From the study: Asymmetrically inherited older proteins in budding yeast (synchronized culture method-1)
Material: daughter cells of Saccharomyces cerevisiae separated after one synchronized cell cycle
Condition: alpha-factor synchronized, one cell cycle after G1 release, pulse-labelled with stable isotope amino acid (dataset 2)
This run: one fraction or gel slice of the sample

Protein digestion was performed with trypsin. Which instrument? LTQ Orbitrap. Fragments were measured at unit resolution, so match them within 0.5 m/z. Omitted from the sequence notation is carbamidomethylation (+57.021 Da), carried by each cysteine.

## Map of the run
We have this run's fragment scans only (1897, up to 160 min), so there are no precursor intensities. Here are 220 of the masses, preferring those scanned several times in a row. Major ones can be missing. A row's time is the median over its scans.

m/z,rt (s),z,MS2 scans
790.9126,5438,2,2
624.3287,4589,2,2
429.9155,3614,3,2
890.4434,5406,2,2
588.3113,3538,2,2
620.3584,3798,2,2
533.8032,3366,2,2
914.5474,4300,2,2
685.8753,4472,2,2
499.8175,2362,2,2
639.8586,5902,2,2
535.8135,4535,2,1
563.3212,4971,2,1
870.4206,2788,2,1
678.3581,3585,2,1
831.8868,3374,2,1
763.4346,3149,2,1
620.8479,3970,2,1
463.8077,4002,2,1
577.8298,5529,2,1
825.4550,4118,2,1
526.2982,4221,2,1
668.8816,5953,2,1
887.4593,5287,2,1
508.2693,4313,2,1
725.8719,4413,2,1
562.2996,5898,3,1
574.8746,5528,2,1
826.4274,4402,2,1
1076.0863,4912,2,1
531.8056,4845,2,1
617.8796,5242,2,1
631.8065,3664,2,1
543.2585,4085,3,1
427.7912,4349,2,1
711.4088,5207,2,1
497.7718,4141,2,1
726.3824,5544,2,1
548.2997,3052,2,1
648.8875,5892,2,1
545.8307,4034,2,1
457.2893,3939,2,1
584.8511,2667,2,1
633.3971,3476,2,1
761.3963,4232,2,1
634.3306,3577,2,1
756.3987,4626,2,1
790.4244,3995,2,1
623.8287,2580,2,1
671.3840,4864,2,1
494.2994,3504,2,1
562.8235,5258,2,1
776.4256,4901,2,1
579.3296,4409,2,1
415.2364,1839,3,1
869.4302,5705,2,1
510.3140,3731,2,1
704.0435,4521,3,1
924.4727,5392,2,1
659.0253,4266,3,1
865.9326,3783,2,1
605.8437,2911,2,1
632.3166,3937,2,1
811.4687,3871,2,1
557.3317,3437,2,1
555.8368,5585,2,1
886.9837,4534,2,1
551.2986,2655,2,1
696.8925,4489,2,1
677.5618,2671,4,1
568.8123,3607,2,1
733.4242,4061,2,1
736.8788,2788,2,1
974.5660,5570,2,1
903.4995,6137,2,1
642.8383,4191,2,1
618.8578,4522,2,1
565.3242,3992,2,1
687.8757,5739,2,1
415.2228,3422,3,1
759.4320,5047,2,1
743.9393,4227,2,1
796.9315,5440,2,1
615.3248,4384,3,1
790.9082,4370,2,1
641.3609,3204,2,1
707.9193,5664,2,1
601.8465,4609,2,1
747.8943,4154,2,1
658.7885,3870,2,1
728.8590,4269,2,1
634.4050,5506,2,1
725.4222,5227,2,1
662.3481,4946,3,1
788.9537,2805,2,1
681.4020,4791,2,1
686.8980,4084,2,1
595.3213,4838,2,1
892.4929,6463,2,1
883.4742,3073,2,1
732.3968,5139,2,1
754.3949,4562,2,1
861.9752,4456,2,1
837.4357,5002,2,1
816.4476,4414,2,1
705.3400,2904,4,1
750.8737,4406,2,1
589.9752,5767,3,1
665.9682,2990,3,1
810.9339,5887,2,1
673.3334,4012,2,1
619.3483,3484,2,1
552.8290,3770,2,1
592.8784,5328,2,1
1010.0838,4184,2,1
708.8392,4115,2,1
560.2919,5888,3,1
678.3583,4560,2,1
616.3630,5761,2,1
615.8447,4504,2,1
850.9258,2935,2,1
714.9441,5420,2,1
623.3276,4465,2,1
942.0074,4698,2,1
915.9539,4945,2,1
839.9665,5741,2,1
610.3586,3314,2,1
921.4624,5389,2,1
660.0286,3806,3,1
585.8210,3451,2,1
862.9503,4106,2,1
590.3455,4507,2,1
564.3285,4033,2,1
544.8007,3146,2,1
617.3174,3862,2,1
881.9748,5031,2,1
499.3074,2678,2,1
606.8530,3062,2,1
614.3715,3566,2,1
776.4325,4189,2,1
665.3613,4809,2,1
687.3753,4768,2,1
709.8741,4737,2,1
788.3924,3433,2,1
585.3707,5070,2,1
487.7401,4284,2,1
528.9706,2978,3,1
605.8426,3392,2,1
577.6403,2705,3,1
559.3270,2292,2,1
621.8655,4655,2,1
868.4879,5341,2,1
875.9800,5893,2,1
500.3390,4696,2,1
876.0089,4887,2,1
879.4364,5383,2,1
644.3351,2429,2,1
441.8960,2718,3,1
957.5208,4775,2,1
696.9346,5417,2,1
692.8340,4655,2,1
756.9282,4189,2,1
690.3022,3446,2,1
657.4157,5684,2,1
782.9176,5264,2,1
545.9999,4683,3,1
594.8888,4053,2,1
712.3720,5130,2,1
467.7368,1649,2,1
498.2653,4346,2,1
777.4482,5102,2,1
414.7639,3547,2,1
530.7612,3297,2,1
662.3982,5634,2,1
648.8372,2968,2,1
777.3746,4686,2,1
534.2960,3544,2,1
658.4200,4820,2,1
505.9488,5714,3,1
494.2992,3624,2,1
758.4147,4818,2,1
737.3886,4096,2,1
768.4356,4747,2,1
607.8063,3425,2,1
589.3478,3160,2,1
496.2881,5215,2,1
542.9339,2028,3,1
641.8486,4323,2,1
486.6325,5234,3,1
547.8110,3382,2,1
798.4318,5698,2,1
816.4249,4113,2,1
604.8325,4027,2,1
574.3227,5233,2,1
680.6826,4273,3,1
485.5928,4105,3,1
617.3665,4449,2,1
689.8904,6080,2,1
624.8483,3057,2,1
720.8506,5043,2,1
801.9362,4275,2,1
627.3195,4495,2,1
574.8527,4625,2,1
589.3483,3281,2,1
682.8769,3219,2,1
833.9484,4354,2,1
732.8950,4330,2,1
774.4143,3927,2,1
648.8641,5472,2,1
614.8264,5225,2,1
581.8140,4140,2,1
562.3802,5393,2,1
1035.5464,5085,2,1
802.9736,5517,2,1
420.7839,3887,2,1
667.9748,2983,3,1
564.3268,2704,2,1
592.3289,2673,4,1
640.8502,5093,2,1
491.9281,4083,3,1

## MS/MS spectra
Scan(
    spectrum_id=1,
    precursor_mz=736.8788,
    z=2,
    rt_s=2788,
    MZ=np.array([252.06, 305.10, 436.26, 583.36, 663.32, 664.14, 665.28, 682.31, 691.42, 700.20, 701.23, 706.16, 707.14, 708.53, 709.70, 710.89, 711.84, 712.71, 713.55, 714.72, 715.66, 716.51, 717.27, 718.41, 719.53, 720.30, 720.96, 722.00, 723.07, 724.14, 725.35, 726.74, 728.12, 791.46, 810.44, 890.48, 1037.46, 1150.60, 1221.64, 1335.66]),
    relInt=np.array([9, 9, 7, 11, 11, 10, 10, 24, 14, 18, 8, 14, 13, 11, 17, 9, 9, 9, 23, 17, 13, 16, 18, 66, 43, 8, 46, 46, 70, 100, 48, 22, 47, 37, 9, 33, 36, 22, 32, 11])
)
Peak labels:
* 663.32 = y7
* 791.46 = y9
* 890.48 = y10
* 1037.46 = y11
* 1150.60 = y12
* 1221.64 = y13
* 1335.66 = y14
* 252.06 = b2
* 436.26 = b4
* 583.36 = b5
* 682.31 = b6
* 810.44 = b8
* 717.27 = y8-NH3
* 305.10 = b3-H2O
* 728.12 = prec-H2O++
Sequences that fit:
1) HNALFVGAGTEGATK 0.99
Protein: Nuclear protein STH1/NPS1 (STH1, P32597)

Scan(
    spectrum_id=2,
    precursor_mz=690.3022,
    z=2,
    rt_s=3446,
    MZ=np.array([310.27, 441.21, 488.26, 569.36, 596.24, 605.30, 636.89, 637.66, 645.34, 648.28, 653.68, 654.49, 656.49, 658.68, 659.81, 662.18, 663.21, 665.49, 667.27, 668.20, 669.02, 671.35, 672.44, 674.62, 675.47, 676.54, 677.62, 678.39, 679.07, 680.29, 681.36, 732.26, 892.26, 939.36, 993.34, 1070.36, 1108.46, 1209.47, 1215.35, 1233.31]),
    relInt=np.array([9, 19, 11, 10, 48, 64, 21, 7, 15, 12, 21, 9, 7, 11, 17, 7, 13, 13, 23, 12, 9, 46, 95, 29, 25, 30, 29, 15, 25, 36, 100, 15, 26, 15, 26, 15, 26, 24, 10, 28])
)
Peak labels:
* 310.27 = y2
* 441.21 = y3
* 569.36 = y4
* 732.26 = y5
* 892.26 = y6
* 993.34 = y7
* 1108.46 = y8
* 1209.47 = y9
* 605.30 = y9++
* 662.18 = y10++
* 488.26 = b5
* 648.28 = b6
* 939.36 = b8
* 1070.36 = b9
* 1233.31 = b10
* 596.24 = y9-H2O++
* 1215.35 = b10-H2O
* 681.36 = prec-H2O++
Sequences that fit:
1) GITDTCYQMYK 0.99
Protein: Endoplasmic reticulum mannosyl-oligosaccharide 1,2-alpha-mannosidase (MNS1, P32906)

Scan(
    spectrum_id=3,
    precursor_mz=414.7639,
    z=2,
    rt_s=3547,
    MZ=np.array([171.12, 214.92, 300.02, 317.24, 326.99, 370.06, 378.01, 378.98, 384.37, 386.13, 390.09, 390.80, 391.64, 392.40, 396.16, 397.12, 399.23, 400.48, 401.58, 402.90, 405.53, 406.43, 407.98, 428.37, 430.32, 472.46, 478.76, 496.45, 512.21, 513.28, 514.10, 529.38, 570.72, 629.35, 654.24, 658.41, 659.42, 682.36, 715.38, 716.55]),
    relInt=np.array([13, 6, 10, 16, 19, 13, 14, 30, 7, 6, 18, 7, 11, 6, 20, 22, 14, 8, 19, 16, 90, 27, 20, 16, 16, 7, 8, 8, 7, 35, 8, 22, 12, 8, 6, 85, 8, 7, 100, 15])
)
Peak labels:
* 317.24 = y3
* 430.32 = y4
* 529.38 = y5
* 658.41 = y6
* 715.38 = y7
* 171.12 = b2
* 300.02 = b3
* 399.23 = b4
* 682.36 = b7
* 405.53 = prec-H2O++
* 659.42 = y6 13C
* 716.55 = y7 13C
Sequences that fit:
1) IGEVLGIK 0.99
Protein: Protein translocation protein SEC63 (SEC63, P14906)

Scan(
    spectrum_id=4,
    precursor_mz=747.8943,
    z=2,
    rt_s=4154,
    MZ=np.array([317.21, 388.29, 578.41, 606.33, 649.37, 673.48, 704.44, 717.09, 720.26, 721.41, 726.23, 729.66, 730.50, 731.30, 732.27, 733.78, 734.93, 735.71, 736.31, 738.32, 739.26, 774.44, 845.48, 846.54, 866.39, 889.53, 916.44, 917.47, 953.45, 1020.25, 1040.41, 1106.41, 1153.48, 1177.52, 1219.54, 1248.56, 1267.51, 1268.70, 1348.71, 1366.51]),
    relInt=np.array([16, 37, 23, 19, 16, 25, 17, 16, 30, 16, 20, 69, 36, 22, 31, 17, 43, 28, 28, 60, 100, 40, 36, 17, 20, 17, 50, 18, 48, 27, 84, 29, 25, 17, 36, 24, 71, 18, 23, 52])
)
Peak labels:
* 606.33 = y5
* 866.39 = y7
* 953.45 = y8
* 1040.41 = y9
* 1153.48 = y10
* 1267.51 = y11
* 1366.51 = y12
* 889.53 = b8
* 1219.54 = b11
* 1348.71 = b12
* 736.31 = y6-NH3
* 1268.70 = y11 13C
Sequences that fit:
1) KVNLSSLFNSEEK 0.99
Protein: WD repeat-containing protein JIP5 (JIP5, Q06214)

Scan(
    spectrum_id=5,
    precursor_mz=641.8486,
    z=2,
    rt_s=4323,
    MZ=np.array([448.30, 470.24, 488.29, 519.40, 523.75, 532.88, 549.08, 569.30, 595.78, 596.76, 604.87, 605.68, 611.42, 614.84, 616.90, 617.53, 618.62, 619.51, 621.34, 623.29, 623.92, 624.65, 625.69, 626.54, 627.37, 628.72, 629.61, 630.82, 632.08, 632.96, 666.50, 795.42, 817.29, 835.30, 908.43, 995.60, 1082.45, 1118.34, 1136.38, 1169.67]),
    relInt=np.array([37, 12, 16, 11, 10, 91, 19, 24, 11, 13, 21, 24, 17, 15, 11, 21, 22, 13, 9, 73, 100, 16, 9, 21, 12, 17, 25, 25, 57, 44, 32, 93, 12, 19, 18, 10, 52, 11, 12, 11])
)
Peak labels:
* 448.30 = y4
* 519.40 = y5
* 666.50 = y6
* 795.42 = y7
* 908.43 = y8
* 995.60 = y9
* 1082.45 = y10
* 1169.67 = y11
* 488.29 = b5
* 835.30 = b8
* 470.24 = b5-H2O
* 817.29 = b8-H2O
Sequences that fit:
1) ISSSIEFASLTK 0.99
Protein: D-arabinose dehydrogenase [NAD(P)+] heavy chain (ARA1, P38115)

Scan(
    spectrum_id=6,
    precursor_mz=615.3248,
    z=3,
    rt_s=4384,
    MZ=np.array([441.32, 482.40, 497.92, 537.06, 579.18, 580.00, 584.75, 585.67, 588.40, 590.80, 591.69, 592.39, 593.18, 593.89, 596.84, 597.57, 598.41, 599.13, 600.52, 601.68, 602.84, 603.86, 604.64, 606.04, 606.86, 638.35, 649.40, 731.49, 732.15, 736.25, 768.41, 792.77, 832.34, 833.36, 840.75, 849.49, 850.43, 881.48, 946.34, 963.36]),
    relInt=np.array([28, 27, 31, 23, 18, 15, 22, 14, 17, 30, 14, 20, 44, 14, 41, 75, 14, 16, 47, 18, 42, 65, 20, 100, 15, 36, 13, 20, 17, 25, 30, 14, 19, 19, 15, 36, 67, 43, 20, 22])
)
Peak labels:
* 649.40 = y5
* 736.25 = y6
* 850.43 = y7
* 963.36 = y8
* 482.40 = y8++
* 768.41 = b7
* 881.48 = b8
* 441.32 = b8++
* 497.92 = b9++
* 792.77 = b14++
* 849.49 = b15++
* 832.34 = y7-H2O
* 833.36 = y7-NH3
Sequences that fit:
1) DIKPSNLLLNSNCDLK 0.45
2) DLKPSNLLINSNCDLK 0.45
The I/L forms fit the peaks equally well.
Protein: Mitogen-activated protein kinase KSS1 (KSS1, P14681) (or a close relative)

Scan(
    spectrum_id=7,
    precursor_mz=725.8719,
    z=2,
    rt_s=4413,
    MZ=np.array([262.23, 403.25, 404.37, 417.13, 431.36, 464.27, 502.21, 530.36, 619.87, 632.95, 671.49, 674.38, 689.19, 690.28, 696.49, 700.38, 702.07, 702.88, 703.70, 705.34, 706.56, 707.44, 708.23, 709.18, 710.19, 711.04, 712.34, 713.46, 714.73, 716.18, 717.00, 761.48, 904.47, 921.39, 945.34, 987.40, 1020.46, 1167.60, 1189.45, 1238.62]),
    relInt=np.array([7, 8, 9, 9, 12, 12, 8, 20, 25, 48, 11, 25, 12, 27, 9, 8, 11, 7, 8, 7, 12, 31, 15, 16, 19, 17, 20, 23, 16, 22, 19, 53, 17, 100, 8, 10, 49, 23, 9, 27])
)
Peak labels:
* 262.23 = y2
* 464.27 = y4
* 674.38 = y6
* 761.48 = y7
* 921.39 = y8
* 1020.46 = y9
* 1167.60 = y10
* 1238.62 = y11
* 619.87 = y11++
* 431.36 = b4
* 530.36 = b5
* 690.28 = b6
* 904.47 = y8-NH3
* 403.25 = a4
Sequences that fit:
1) IVAFVCSPISDSR 0.99
Protein: 26S proteasome regulatory subunit RPN10 (RPN10, P38886)

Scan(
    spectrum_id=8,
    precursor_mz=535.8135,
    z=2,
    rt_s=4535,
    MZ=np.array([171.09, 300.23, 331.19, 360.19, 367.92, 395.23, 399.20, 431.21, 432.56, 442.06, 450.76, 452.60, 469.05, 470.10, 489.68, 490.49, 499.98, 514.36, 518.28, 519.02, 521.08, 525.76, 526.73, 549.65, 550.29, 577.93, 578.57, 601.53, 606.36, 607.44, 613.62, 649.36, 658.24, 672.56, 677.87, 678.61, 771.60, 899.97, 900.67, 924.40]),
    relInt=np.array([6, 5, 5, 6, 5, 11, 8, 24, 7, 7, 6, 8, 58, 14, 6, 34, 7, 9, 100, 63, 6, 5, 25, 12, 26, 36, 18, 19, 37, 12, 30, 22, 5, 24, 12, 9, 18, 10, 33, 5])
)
Peak labels:
* 514.36 = y4
* 601.53 = y5
* 672.56 = y6
* 771.60 = y7
* 900.67 = y8
* 171.09 = b2
* 300.23 = b3
* 399.20 = b4
* 442.06 = y8-H2O++
* 526.73 = prec-H2O++
Sequences that fit:
1) AVEVASLFTK(+6) 0.99
Protein: N-terminal acetyltransferase A complex subunit NAT1 (NAT1, P12945)

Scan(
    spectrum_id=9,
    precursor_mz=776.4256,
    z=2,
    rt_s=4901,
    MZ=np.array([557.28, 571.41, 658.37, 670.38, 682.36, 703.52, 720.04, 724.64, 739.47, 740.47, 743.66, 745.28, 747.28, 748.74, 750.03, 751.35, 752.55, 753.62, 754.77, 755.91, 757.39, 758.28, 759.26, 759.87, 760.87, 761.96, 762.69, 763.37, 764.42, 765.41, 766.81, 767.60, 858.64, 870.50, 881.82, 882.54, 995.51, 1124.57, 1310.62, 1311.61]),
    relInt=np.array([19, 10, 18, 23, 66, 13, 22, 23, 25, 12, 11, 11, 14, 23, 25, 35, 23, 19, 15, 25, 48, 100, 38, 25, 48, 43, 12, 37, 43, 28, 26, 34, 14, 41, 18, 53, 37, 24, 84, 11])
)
Peak labels:
* 682.36 = y6
* 882.54 = y8
* 995.51 = y9
* 1124.57 = y10
* 1310.62 = y12
* 720.04 = y13++
* 557.28 = b5
* 670.38 = b6
* 870.50 = b8
* 703.52 = b13++
* 767.60 = prec-H2O++
* 1311.61 = y12 13C
Sequences that fit:
1) LKGEELVTPFGSFK 0.99
Protein: Prenylated Rab acceptor 1 (YIP3, P53633)

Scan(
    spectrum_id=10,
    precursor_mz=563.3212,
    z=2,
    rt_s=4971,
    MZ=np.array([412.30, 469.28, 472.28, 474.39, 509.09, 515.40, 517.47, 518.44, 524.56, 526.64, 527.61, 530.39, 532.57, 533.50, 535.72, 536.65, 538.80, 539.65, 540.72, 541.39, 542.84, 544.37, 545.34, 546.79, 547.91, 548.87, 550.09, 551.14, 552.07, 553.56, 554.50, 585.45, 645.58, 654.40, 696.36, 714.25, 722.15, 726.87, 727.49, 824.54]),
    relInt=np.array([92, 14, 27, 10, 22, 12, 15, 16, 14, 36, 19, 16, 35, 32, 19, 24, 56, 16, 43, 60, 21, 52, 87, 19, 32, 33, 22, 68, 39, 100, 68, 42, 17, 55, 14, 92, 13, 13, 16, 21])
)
Peak labels:
* 412.30 = y4
* 541.39 = y5
* 654.40 = y6
* 824.54 = y8
* 472.28 = b5
* 585.45 = b6
* 696.36 = b7-H2O
Sequences that fit:
1) GMLGLLEPPAK 0.99
Protein: DNA-directed RNA polymerase III subunit RPC1 (RPO31, P04051)

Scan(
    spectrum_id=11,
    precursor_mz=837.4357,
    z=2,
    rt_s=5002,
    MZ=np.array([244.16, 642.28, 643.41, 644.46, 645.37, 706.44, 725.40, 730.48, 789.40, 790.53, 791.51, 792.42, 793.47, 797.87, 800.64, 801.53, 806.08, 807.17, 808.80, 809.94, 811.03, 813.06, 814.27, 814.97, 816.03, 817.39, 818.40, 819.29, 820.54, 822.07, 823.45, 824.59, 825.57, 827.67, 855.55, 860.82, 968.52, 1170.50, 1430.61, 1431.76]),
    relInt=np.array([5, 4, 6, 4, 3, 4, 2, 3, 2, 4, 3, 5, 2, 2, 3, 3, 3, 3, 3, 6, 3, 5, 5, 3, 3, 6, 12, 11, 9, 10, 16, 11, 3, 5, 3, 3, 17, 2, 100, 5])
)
Peak labels:
* 244.16 = y2
* 855.55 = y7
* 968.52 = y8
* 1170.50 = y10
* 642.28 = y11++
* 706.44 = b7
* 1430.61 = b13
* 1431.76 = b13 13C
Sequences that fit:
1) GGLYLSDIGPWRDPK 0.90
Protein: SEC14 cytosolic factor (SEC14, P24280)

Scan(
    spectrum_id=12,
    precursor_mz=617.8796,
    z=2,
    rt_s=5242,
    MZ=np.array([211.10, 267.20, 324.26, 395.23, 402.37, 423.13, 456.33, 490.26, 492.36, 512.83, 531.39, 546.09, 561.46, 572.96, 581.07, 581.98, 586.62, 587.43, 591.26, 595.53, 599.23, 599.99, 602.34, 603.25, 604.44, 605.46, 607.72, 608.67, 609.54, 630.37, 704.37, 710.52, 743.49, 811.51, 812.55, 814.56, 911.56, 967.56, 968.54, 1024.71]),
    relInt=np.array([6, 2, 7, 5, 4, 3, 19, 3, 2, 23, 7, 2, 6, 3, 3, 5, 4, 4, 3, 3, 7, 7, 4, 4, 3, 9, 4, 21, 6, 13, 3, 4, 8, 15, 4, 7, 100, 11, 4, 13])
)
Peak labels:
* 402.37 = y3
* 531.39 = y4
* 630.37 = y5
* 743.49 = y6
* 814.56 = y7
* 911.56 = y8
* 456.33 = y8++
* 1024.71 = y9
* 512.83 = y9++
* 561.46 = y10++
* 211.10 = b2
* 324.26 = b3
* 492.36 = b5
* 605.46 = b6
* 704.37 = b7
* 587.43 = b6-H2O
* 608.67 = prec-H2O++
Sequences that fit:
1) LPLPAIVEINR 0.99
Protein: Glycerol-3-phosphate O-acyltransferase 2 (GPT2, P36148)

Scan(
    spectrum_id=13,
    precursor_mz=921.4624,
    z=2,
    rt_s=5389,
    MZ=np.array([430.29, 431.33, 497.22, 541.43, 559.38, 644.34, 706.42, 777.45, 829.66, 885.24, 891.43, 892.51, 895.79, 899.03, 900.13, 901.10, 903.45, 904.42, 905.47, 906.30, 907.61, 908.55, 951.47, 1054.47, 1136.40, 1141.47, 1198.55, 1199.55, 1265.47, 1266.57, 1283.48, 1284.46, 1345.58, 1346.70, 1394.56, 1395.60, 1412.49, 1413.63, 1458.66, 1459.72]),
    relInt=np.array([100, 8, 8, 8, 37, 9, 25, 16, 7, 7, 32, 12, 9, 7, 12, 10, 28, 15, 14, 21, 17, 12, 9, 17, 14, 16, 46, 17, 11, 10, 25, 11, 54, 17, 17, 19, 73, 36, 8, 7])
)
Peak labels:
* 430.29 = y4
* 559.38 = y5
* 706.42 = y6
* 777.45 = y7
* 891.43 = y8
* 1054.47 = y9
* 1141.47 = y10
* 1198.55 = y11
* 1345.58 = y12
* 1458.66 = y13
* 829.66 = y15++
* 497.22 = b5
* 644.34 = b6
* 951.47 = b9
* 1136.40 = b11
* 1283.48 = b12
* 1412.49 = b13
* 541.43 = y5-H2O
* 1394.56 = b13-H2O
* 1395.60 = b13-NH3
* 431.33 = y4 13C
* 892.51 = y8 13C
* 1199.55 = y11 13C
* 1284.46 = b12 13C
* 1346.70 = y12 13C
* 1413.63 = b13 13C
* 1459.72 = y13 13C
Sequences that fit:
1) LAAQIFGSYNAFEPASR 0.99
Protein: Cytochrome b-c1 complex subunit 1, mitochondrial (COR1, P07256)

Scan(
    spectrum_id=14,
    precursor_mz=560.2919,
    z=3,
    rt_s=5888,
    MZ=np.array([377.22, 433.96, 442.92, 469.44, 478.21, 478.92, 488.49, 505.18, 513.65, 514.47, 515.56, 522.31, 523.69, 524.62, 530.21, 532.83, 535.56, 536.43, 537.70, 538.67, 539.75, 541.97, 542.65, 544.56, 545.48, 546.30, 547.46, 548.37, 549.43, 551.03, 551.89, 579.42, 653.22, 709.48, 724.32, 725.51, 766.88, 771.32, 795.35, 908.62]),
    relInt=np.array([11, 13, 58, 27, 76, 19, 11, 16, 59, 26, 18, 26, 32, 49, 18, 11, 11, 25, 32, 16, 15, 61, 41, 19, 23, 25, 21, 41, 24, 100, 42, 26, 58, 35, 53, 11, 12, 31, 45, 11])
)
Peak labels:
* 522.31 = y4
* 653.22 = y5
* 724.32 = y6
* 795.35 = y7
* 908.62 = y8
* 442.92 = b8++
* 478.21 = b9++
* 513.65 = b10++
* 579.42 = b11++
* 709.48 = b13++
* 766.88 = b14++
* 377.22 = b7-H2O++
* 469.44 = b9-H2O++
* 771.32 = b7 or y14++
* 725.51 = y6 13C
Sequences that fit:
1) HVFSATQLAAMFIDK 0.99
Protein: Heat shock protein homolog SSE1 (SSE1, P32589)

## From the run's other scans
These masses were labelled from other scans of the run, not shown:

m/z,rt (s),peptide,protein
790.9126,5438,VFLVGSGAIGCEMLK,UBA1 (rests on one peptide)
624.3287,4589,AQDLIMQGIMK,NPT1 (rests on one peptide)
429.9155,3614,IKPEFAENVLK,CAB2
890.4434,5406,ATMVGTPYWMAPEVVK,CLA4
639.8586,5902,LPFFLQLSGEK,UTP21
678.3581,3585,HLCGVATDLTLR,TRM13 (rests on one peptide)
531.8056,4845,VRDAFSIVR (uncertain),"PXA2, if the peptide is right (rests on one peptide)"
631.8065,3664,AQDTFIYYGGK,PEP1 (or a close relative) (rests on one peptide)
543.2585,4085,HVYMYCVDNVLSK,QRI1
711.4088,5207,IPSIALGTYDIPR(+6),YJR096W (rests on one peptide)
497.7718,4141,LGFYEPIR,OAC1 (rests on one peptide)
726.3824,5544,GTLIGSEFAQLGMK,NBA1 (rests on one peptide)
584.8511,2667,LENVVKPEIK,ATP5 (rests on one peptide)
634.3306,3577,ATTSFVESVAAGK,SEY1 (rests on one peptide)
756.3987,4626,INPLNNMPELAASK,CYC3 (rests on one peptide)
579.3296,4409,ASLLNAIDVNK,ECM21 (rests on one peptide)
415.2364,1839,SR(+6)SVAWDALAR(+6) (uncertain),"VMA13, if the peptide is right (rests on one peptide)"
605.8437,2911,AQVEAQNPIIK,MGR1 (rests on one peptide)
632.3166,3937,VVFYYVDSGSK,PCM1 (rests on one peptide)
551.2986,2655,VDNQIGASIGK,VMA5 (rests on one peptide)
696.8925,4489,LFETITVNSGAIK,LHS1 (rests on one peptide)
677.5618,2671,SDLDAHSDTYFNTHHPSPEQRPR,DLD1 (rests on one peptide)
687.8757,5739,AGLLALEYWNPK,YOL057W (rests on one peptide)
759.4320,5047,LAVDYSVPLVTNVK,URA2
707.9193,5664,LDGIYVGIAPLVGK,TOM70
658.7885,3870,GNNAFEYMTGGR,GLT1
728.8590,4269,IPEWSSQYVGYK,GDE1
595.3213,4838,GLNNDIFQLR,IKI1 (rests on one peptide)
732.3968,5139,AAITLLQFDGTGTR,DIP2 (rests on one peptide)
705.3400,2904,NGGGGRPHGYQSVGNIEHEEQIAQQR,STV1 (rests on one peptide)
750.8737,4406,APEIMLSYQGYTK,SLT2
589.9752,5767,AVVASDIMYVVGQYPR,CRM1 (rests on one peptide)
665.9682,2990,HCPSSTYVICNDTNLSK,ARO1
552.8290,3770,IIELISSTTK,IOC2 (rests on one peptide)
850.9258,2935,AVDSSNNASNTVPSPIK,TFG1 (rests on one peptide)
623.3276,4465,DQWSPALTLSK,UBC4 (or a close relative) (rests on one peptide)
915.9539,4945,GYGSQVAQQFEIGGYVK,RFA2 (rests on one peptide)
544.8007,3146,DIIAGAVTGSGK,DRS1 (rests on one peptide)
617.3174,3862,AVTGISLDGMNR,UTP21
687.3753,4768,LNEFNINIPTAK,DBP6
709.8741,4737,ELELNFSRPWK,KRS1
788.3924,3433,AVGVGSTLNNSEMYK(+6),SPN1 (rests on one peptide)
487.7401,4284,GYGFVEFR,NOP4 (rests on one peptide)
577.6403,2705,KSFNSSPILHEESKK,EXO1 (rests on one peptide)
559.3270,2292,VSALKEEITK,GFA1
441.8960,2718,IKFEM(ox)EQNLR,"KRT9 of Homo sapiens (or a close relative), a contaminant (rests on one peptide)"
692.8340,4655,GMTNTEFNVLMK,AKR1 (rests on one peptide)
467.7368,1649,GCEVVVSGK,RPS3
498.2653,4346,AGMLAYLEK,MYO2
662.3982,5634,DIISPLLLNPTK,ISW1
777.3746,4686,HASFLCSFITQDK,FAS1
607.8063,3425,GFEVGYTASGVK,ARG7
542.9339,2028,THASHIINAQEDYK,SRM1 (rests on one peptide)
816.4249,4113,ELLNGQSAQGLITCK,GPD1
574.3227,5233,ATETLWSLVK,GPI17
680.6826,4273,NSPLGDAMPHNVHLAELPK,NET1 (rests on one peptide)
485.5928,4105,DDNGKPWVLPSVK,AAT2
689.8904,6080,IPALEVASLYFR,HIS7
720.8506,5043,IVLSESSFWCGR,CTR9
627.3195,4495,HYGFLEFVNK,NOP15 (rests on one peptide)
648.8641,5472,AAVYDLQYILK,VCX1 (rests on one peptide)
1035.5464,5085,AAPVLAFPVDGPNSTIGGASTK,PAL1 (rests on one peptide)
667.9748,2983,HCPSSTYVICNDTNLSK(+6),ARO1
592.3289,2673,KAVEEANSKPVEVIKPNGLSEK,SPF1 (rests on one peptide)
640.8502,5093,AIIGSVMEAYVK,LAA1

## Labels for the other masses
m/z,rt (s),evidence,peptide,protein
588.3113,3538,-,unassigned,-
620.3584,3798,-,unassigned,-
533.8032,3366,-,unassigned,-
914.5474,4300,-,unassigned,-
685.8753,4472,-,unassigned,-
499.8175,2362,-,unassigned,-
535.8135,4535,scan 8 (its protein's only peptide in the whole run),AVEVASLFTK(+6),NAT1 (rests on one peptide)
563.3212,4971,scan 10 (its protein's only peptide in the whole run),GMLGLLEPPAK,RPO31 (rests on one peptide)
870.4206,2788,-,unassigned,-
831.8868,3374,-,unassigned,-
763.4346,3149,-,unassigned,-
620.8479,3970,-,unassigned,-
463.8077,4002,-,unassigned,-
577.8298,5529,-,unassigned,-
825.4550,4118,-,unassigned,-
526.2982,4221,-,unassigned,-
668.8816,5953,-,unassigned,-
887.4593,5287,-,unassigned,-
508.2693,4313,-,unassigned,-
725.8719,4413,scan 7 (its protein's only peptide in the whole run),IVAFVCSPISDSR,RPN10 (rests on one peptide)
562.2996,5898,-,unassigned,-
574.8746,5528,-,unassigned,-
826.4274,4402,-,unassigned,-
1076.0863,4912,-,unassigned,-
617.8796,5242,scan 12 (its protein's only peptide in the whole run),LPLPAIVEINR,GPT2 (rests on one peptide)
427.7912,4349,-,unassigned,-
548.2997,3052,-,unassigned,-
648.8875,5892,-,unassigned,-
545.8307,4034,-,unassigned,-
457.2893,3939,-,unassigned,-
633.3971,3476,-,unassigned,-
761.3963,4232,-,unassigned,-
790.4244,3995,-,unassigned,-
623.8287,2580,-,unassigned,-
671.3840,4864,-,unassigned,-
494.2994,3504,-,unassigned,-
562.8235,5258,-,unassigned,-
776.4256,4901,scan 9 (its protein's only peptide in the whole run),LKGEELVTPFGSFK,YIP3 (rests on one peptide)
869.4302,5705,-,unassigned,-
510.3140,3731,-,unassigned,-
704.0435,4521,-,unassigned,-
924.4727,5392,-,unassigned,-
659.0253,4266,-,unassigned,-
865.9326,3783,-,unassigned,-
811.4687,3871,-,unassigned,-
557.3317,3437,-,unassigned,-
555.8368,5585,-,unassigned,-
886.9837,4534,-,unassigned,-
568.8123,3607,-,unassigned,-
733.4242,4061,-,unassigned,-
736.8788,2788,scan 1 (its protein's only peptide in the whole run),HNALFVGAGTEGATK,STH1 (rests on one peptide)
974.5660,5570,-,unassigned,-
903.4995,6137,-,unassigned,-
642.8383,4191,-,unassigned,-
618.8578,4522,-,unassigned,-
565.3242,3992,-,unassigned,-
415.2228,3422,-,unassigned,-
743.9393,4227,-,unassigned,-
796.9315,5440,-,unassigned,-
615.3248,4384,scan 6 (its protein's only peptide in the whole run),DIKPSNLLLNSNCDLK (I or L uncertain),KSS1 (or a close relative) (rests on one peptide)
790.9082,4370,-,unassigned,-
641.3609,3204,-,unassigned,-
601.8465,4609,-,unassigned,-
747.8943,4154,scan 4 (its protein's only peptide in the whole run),KVNLSSLFNSEEK,JIP5 (rests on one peptide)
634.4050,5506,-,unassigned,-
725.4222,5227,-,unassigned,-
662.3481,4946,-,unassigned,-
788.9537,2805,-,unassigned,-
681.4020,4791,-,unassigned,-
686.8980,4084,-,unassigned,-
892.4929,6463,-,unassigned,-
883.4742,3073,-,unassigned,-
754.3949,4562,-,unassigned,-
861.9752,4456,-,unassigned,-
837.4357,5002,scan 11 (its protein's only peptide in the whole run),GGLYLSDIGPWRDPK,SEC14 (rests on one peptide)
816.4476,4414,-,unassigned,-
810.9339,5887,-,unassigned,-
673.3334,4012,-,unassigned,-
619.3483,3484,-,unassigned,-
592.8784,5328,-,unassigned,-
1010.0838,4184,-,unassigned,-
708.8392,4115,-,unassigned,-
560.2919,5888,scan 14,HVFSATQLAAMFIDK,SSE1
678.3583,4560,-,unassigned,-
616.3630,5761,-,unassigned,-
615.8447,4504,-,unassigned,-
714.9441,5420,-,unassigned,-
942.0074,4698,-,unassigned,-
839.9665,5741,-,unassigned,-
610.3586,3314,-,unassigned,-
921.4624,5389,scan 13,LAAQIFGSYNAFEPASR,COR1
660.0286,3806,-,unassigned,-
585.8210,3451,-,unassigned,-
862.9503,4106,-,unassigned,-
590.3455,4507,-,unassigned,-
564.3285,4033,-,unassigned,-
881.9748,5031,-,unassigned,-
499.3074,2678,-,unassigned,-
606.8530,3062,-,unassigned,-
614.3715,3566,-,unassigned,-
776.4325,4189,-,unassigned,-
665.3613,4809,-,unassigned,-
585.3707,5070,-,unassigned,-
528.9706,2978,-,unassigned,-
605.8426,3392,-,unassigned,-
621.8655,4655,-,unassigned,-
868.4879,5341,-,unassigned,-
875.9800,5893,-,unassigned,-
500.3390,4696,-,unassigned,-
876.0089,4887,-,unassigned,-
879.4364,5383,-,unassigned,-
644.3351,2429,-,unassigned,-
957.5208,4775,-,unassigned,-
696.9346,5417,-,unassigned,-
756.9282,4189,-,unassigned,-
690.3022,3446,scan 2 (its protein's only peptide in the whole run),GITDTCYQMYK,MNS1 (rests on one peptide)
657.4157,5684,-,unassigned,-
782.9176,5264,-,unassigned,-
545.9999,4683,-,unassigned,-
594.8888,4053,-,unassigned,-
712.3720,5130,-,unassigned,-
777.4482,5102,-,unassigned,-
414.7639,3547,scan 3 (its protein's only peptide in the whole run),IGEVLGIK,SEC63 (rests on one peptide)
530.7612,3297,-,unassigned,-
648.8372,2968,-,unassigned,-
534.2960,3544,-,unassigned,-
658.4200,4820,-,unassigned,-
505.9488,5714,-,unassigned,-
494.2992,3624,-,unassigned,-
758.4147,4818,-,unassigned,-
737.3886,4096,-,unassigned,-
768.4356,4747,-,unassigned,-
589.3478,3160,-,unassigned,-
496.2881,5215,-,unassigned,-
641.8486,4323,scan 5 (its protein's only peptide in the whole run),ISSSIEFASLTK,ARA1 (rests on one peptide)
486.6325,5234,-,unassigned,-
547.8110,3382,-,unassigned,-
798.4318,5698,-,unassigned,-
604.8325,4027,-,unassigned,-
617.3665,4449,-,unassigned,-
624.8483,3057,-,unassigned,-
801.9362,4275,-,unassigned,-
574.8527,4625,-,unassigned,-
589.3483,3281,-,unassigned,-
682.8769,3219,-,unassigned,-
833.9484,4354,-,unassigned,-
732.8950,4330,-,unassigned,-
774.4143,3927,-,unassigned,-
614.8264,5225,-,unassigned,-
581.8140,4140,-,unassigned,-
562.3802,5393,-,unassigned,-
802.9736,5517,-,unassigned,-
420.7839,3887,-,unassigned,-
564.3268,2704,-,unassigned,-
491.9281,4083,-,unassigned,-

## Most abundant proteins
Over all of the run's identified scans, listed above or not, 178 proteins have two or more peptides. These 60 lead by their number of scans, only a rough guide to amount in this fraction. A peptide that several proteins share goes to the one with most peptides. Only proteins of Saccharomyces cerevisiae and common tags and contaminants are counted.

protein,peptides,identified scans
"Phosphoglycerate kinase (PGK1, P00560)",4,41
"Enolase 2 (ENO2, P00925) (or a close relative)",2,20
"Ribosome-associated molecular chaperone SSB2 (SSB2, P40150)",6,17
"Fatty acid synthase subunit alpha (FAS2, P19097)",6,10
"Fructose-bisphosphate aldolase (FBA1, P14540)",3,10
"Large ribosomal subunit protein uL11A (RPL12A, P0CX53)",2,10
"Multifunctional protein URA2 (URA2, P07259)",8,9
"Acetyl-CoA carboxylase (ACC1, Q00955)",7,8
"Fatty acid synthase subunit beta (FAS1, P07149)",7,8
"Elongation factor 2 (EFT1, P32324)",6,8
"Elongation factor 1-alpha (TEF1, P02994)",2,8
"Lysine--tRNA ligase, cytoplasmic (KRS1, P15180)",5,7
"Importin subunit beta-4 (KAP123, P40069)",6,6
"Pyruvate kinase 1 (CDC19, P00549)",5,6
"Heat shock protein homolog SSE1 (SSE1, P32589)",4,6
"UDP-N-acetylglucosamine pyrophosphorylase (QRI1, P43123)",3,6
"3-isopropylmalate dehydratase (LEU1, P07264)",2,6
"ATP-dependent 6-phosphofructokinase subunit alpha (PFK1, P16861)",5,5
"Adenosylhomocysteinase (SAH1, P39954)",5,5
"Heat shock protein 104 (HSP104, P31539)",4,5
"Hexokinase-2 (HXK2, P04807)",4,5
"ATP synthase subunit beta, mitochondrial (ATP2, P00830)",4,5
"Keratin, type II cytoskeletal 1 (KRT1, P04264, Homo sapiens), a common contaminant",4,5
"Ornithine aminotransferase (CAR2, P07991)",3,5
"Pentafunctional AROM polypeptide (ARO1, P08566)",2,5
"Ketol-acid reductoisomerase, mitochondrial (ILV5, P06168)",2,5
"Large ribosomal subunit protein uL14A (RPL23A, P0CX41)",2,5
"Arginine biosynthesis bifunctional protein ArgJ, mitochondrial (ARG7, Q04728)",4,4
"Isoleucine--tRNA ligase, cytoplasmic (ILS1, P09436)",4,4
"Aldehyde dehydrogenase [NAD(P)+] 1 (ALD2, P47771)",4,4
"Protein SCP160 (SCP160, P06105)",4,4
"Small ribosomal subunit protein uS3 (RPS3, P05750)",3,4
"Nuclear segregation protein BFR1 (BFR1, P38934)",3,4
"Vacuolar protein sorting-associated protein 1 (VPS1, P21576)",3,4
"Mitochondrial import receptor subunit TOM70 (TOM70, P07213)",3,4
"Serine/threonine-protein kinase CLA4 (CLA4, P48562)",3,4
"Glutamate synthase [NADH] (GLT1, Q12680)",3,4
"Import motor subunit, mitochondrial (SSC1, P0CS90)",3,4
"Magnesium-activated aldehyde dehydrogenase, cytosolic (ALD6, P54115)",3,4
"Cell division control protein 48 (CDC48, P25694)",3,4
"NADP-specific glutamate dehydrogenase 1 (GDH1, P07262)",3,4
"Phosphoribosylformylglycinamidine synthase (ADE6, P38972)",3,4
"Keratin, type I cytoskeletal 10 (KRT10, P13645, Homo sapiens), a common contaminant",3,4
"Large ribosomal subunit protein uL30A (RPL7A, P05737) (or a close relative)",2,4
"Cysteine proteinase 1, mitochondrial (LAP3, Q01532)",3,3
"Cystathionine beta-synthase (CYS4, P32582)",3,3
"Phosphatidylinositol-3-phosphatase SAC1 (SAC1, P32368)",3,3
"Heat shock protein SSA1 (SSA1, P10591) (or a close relative)",3,3
"eIF-2-alpha kinase activator GCN1 (GCN1, P33892)",3,3
"T-complex protein 1 subunit beta (CCT2, P39076)",3,3
"Imidazole glycerol phosphate synthase hisHF (HIS7, P33734)",3,3
"Nucleoporin NSP1 (NSP1, P14907)",3,3
"Aspartate--tRNA ligase, cytoplasmic (DPS1, P04802)",3,3
"Putative proline--tRNA ligase YHR020W (YHR020W, P38708)",3,3
"Myosin-2 (MYO2, P19524)",3,3
"Leucine--tRNA ligase, cytoplasmic (CDC60, P26637)",3,3
"Eukaryotic translation initiation factor 3 subunit C (NIP1, P32497)",3,3
"Glutamine--fructose-6-phosphate aminotransferase [isomerizing] (GFA1, P14742)",3,3
"Lon protease homolog, mitochondrial (PIM1, P36775)",2,3
"Phosphopantothenate--cysteine ligase CAB2 (CAB2, P40506)",2,3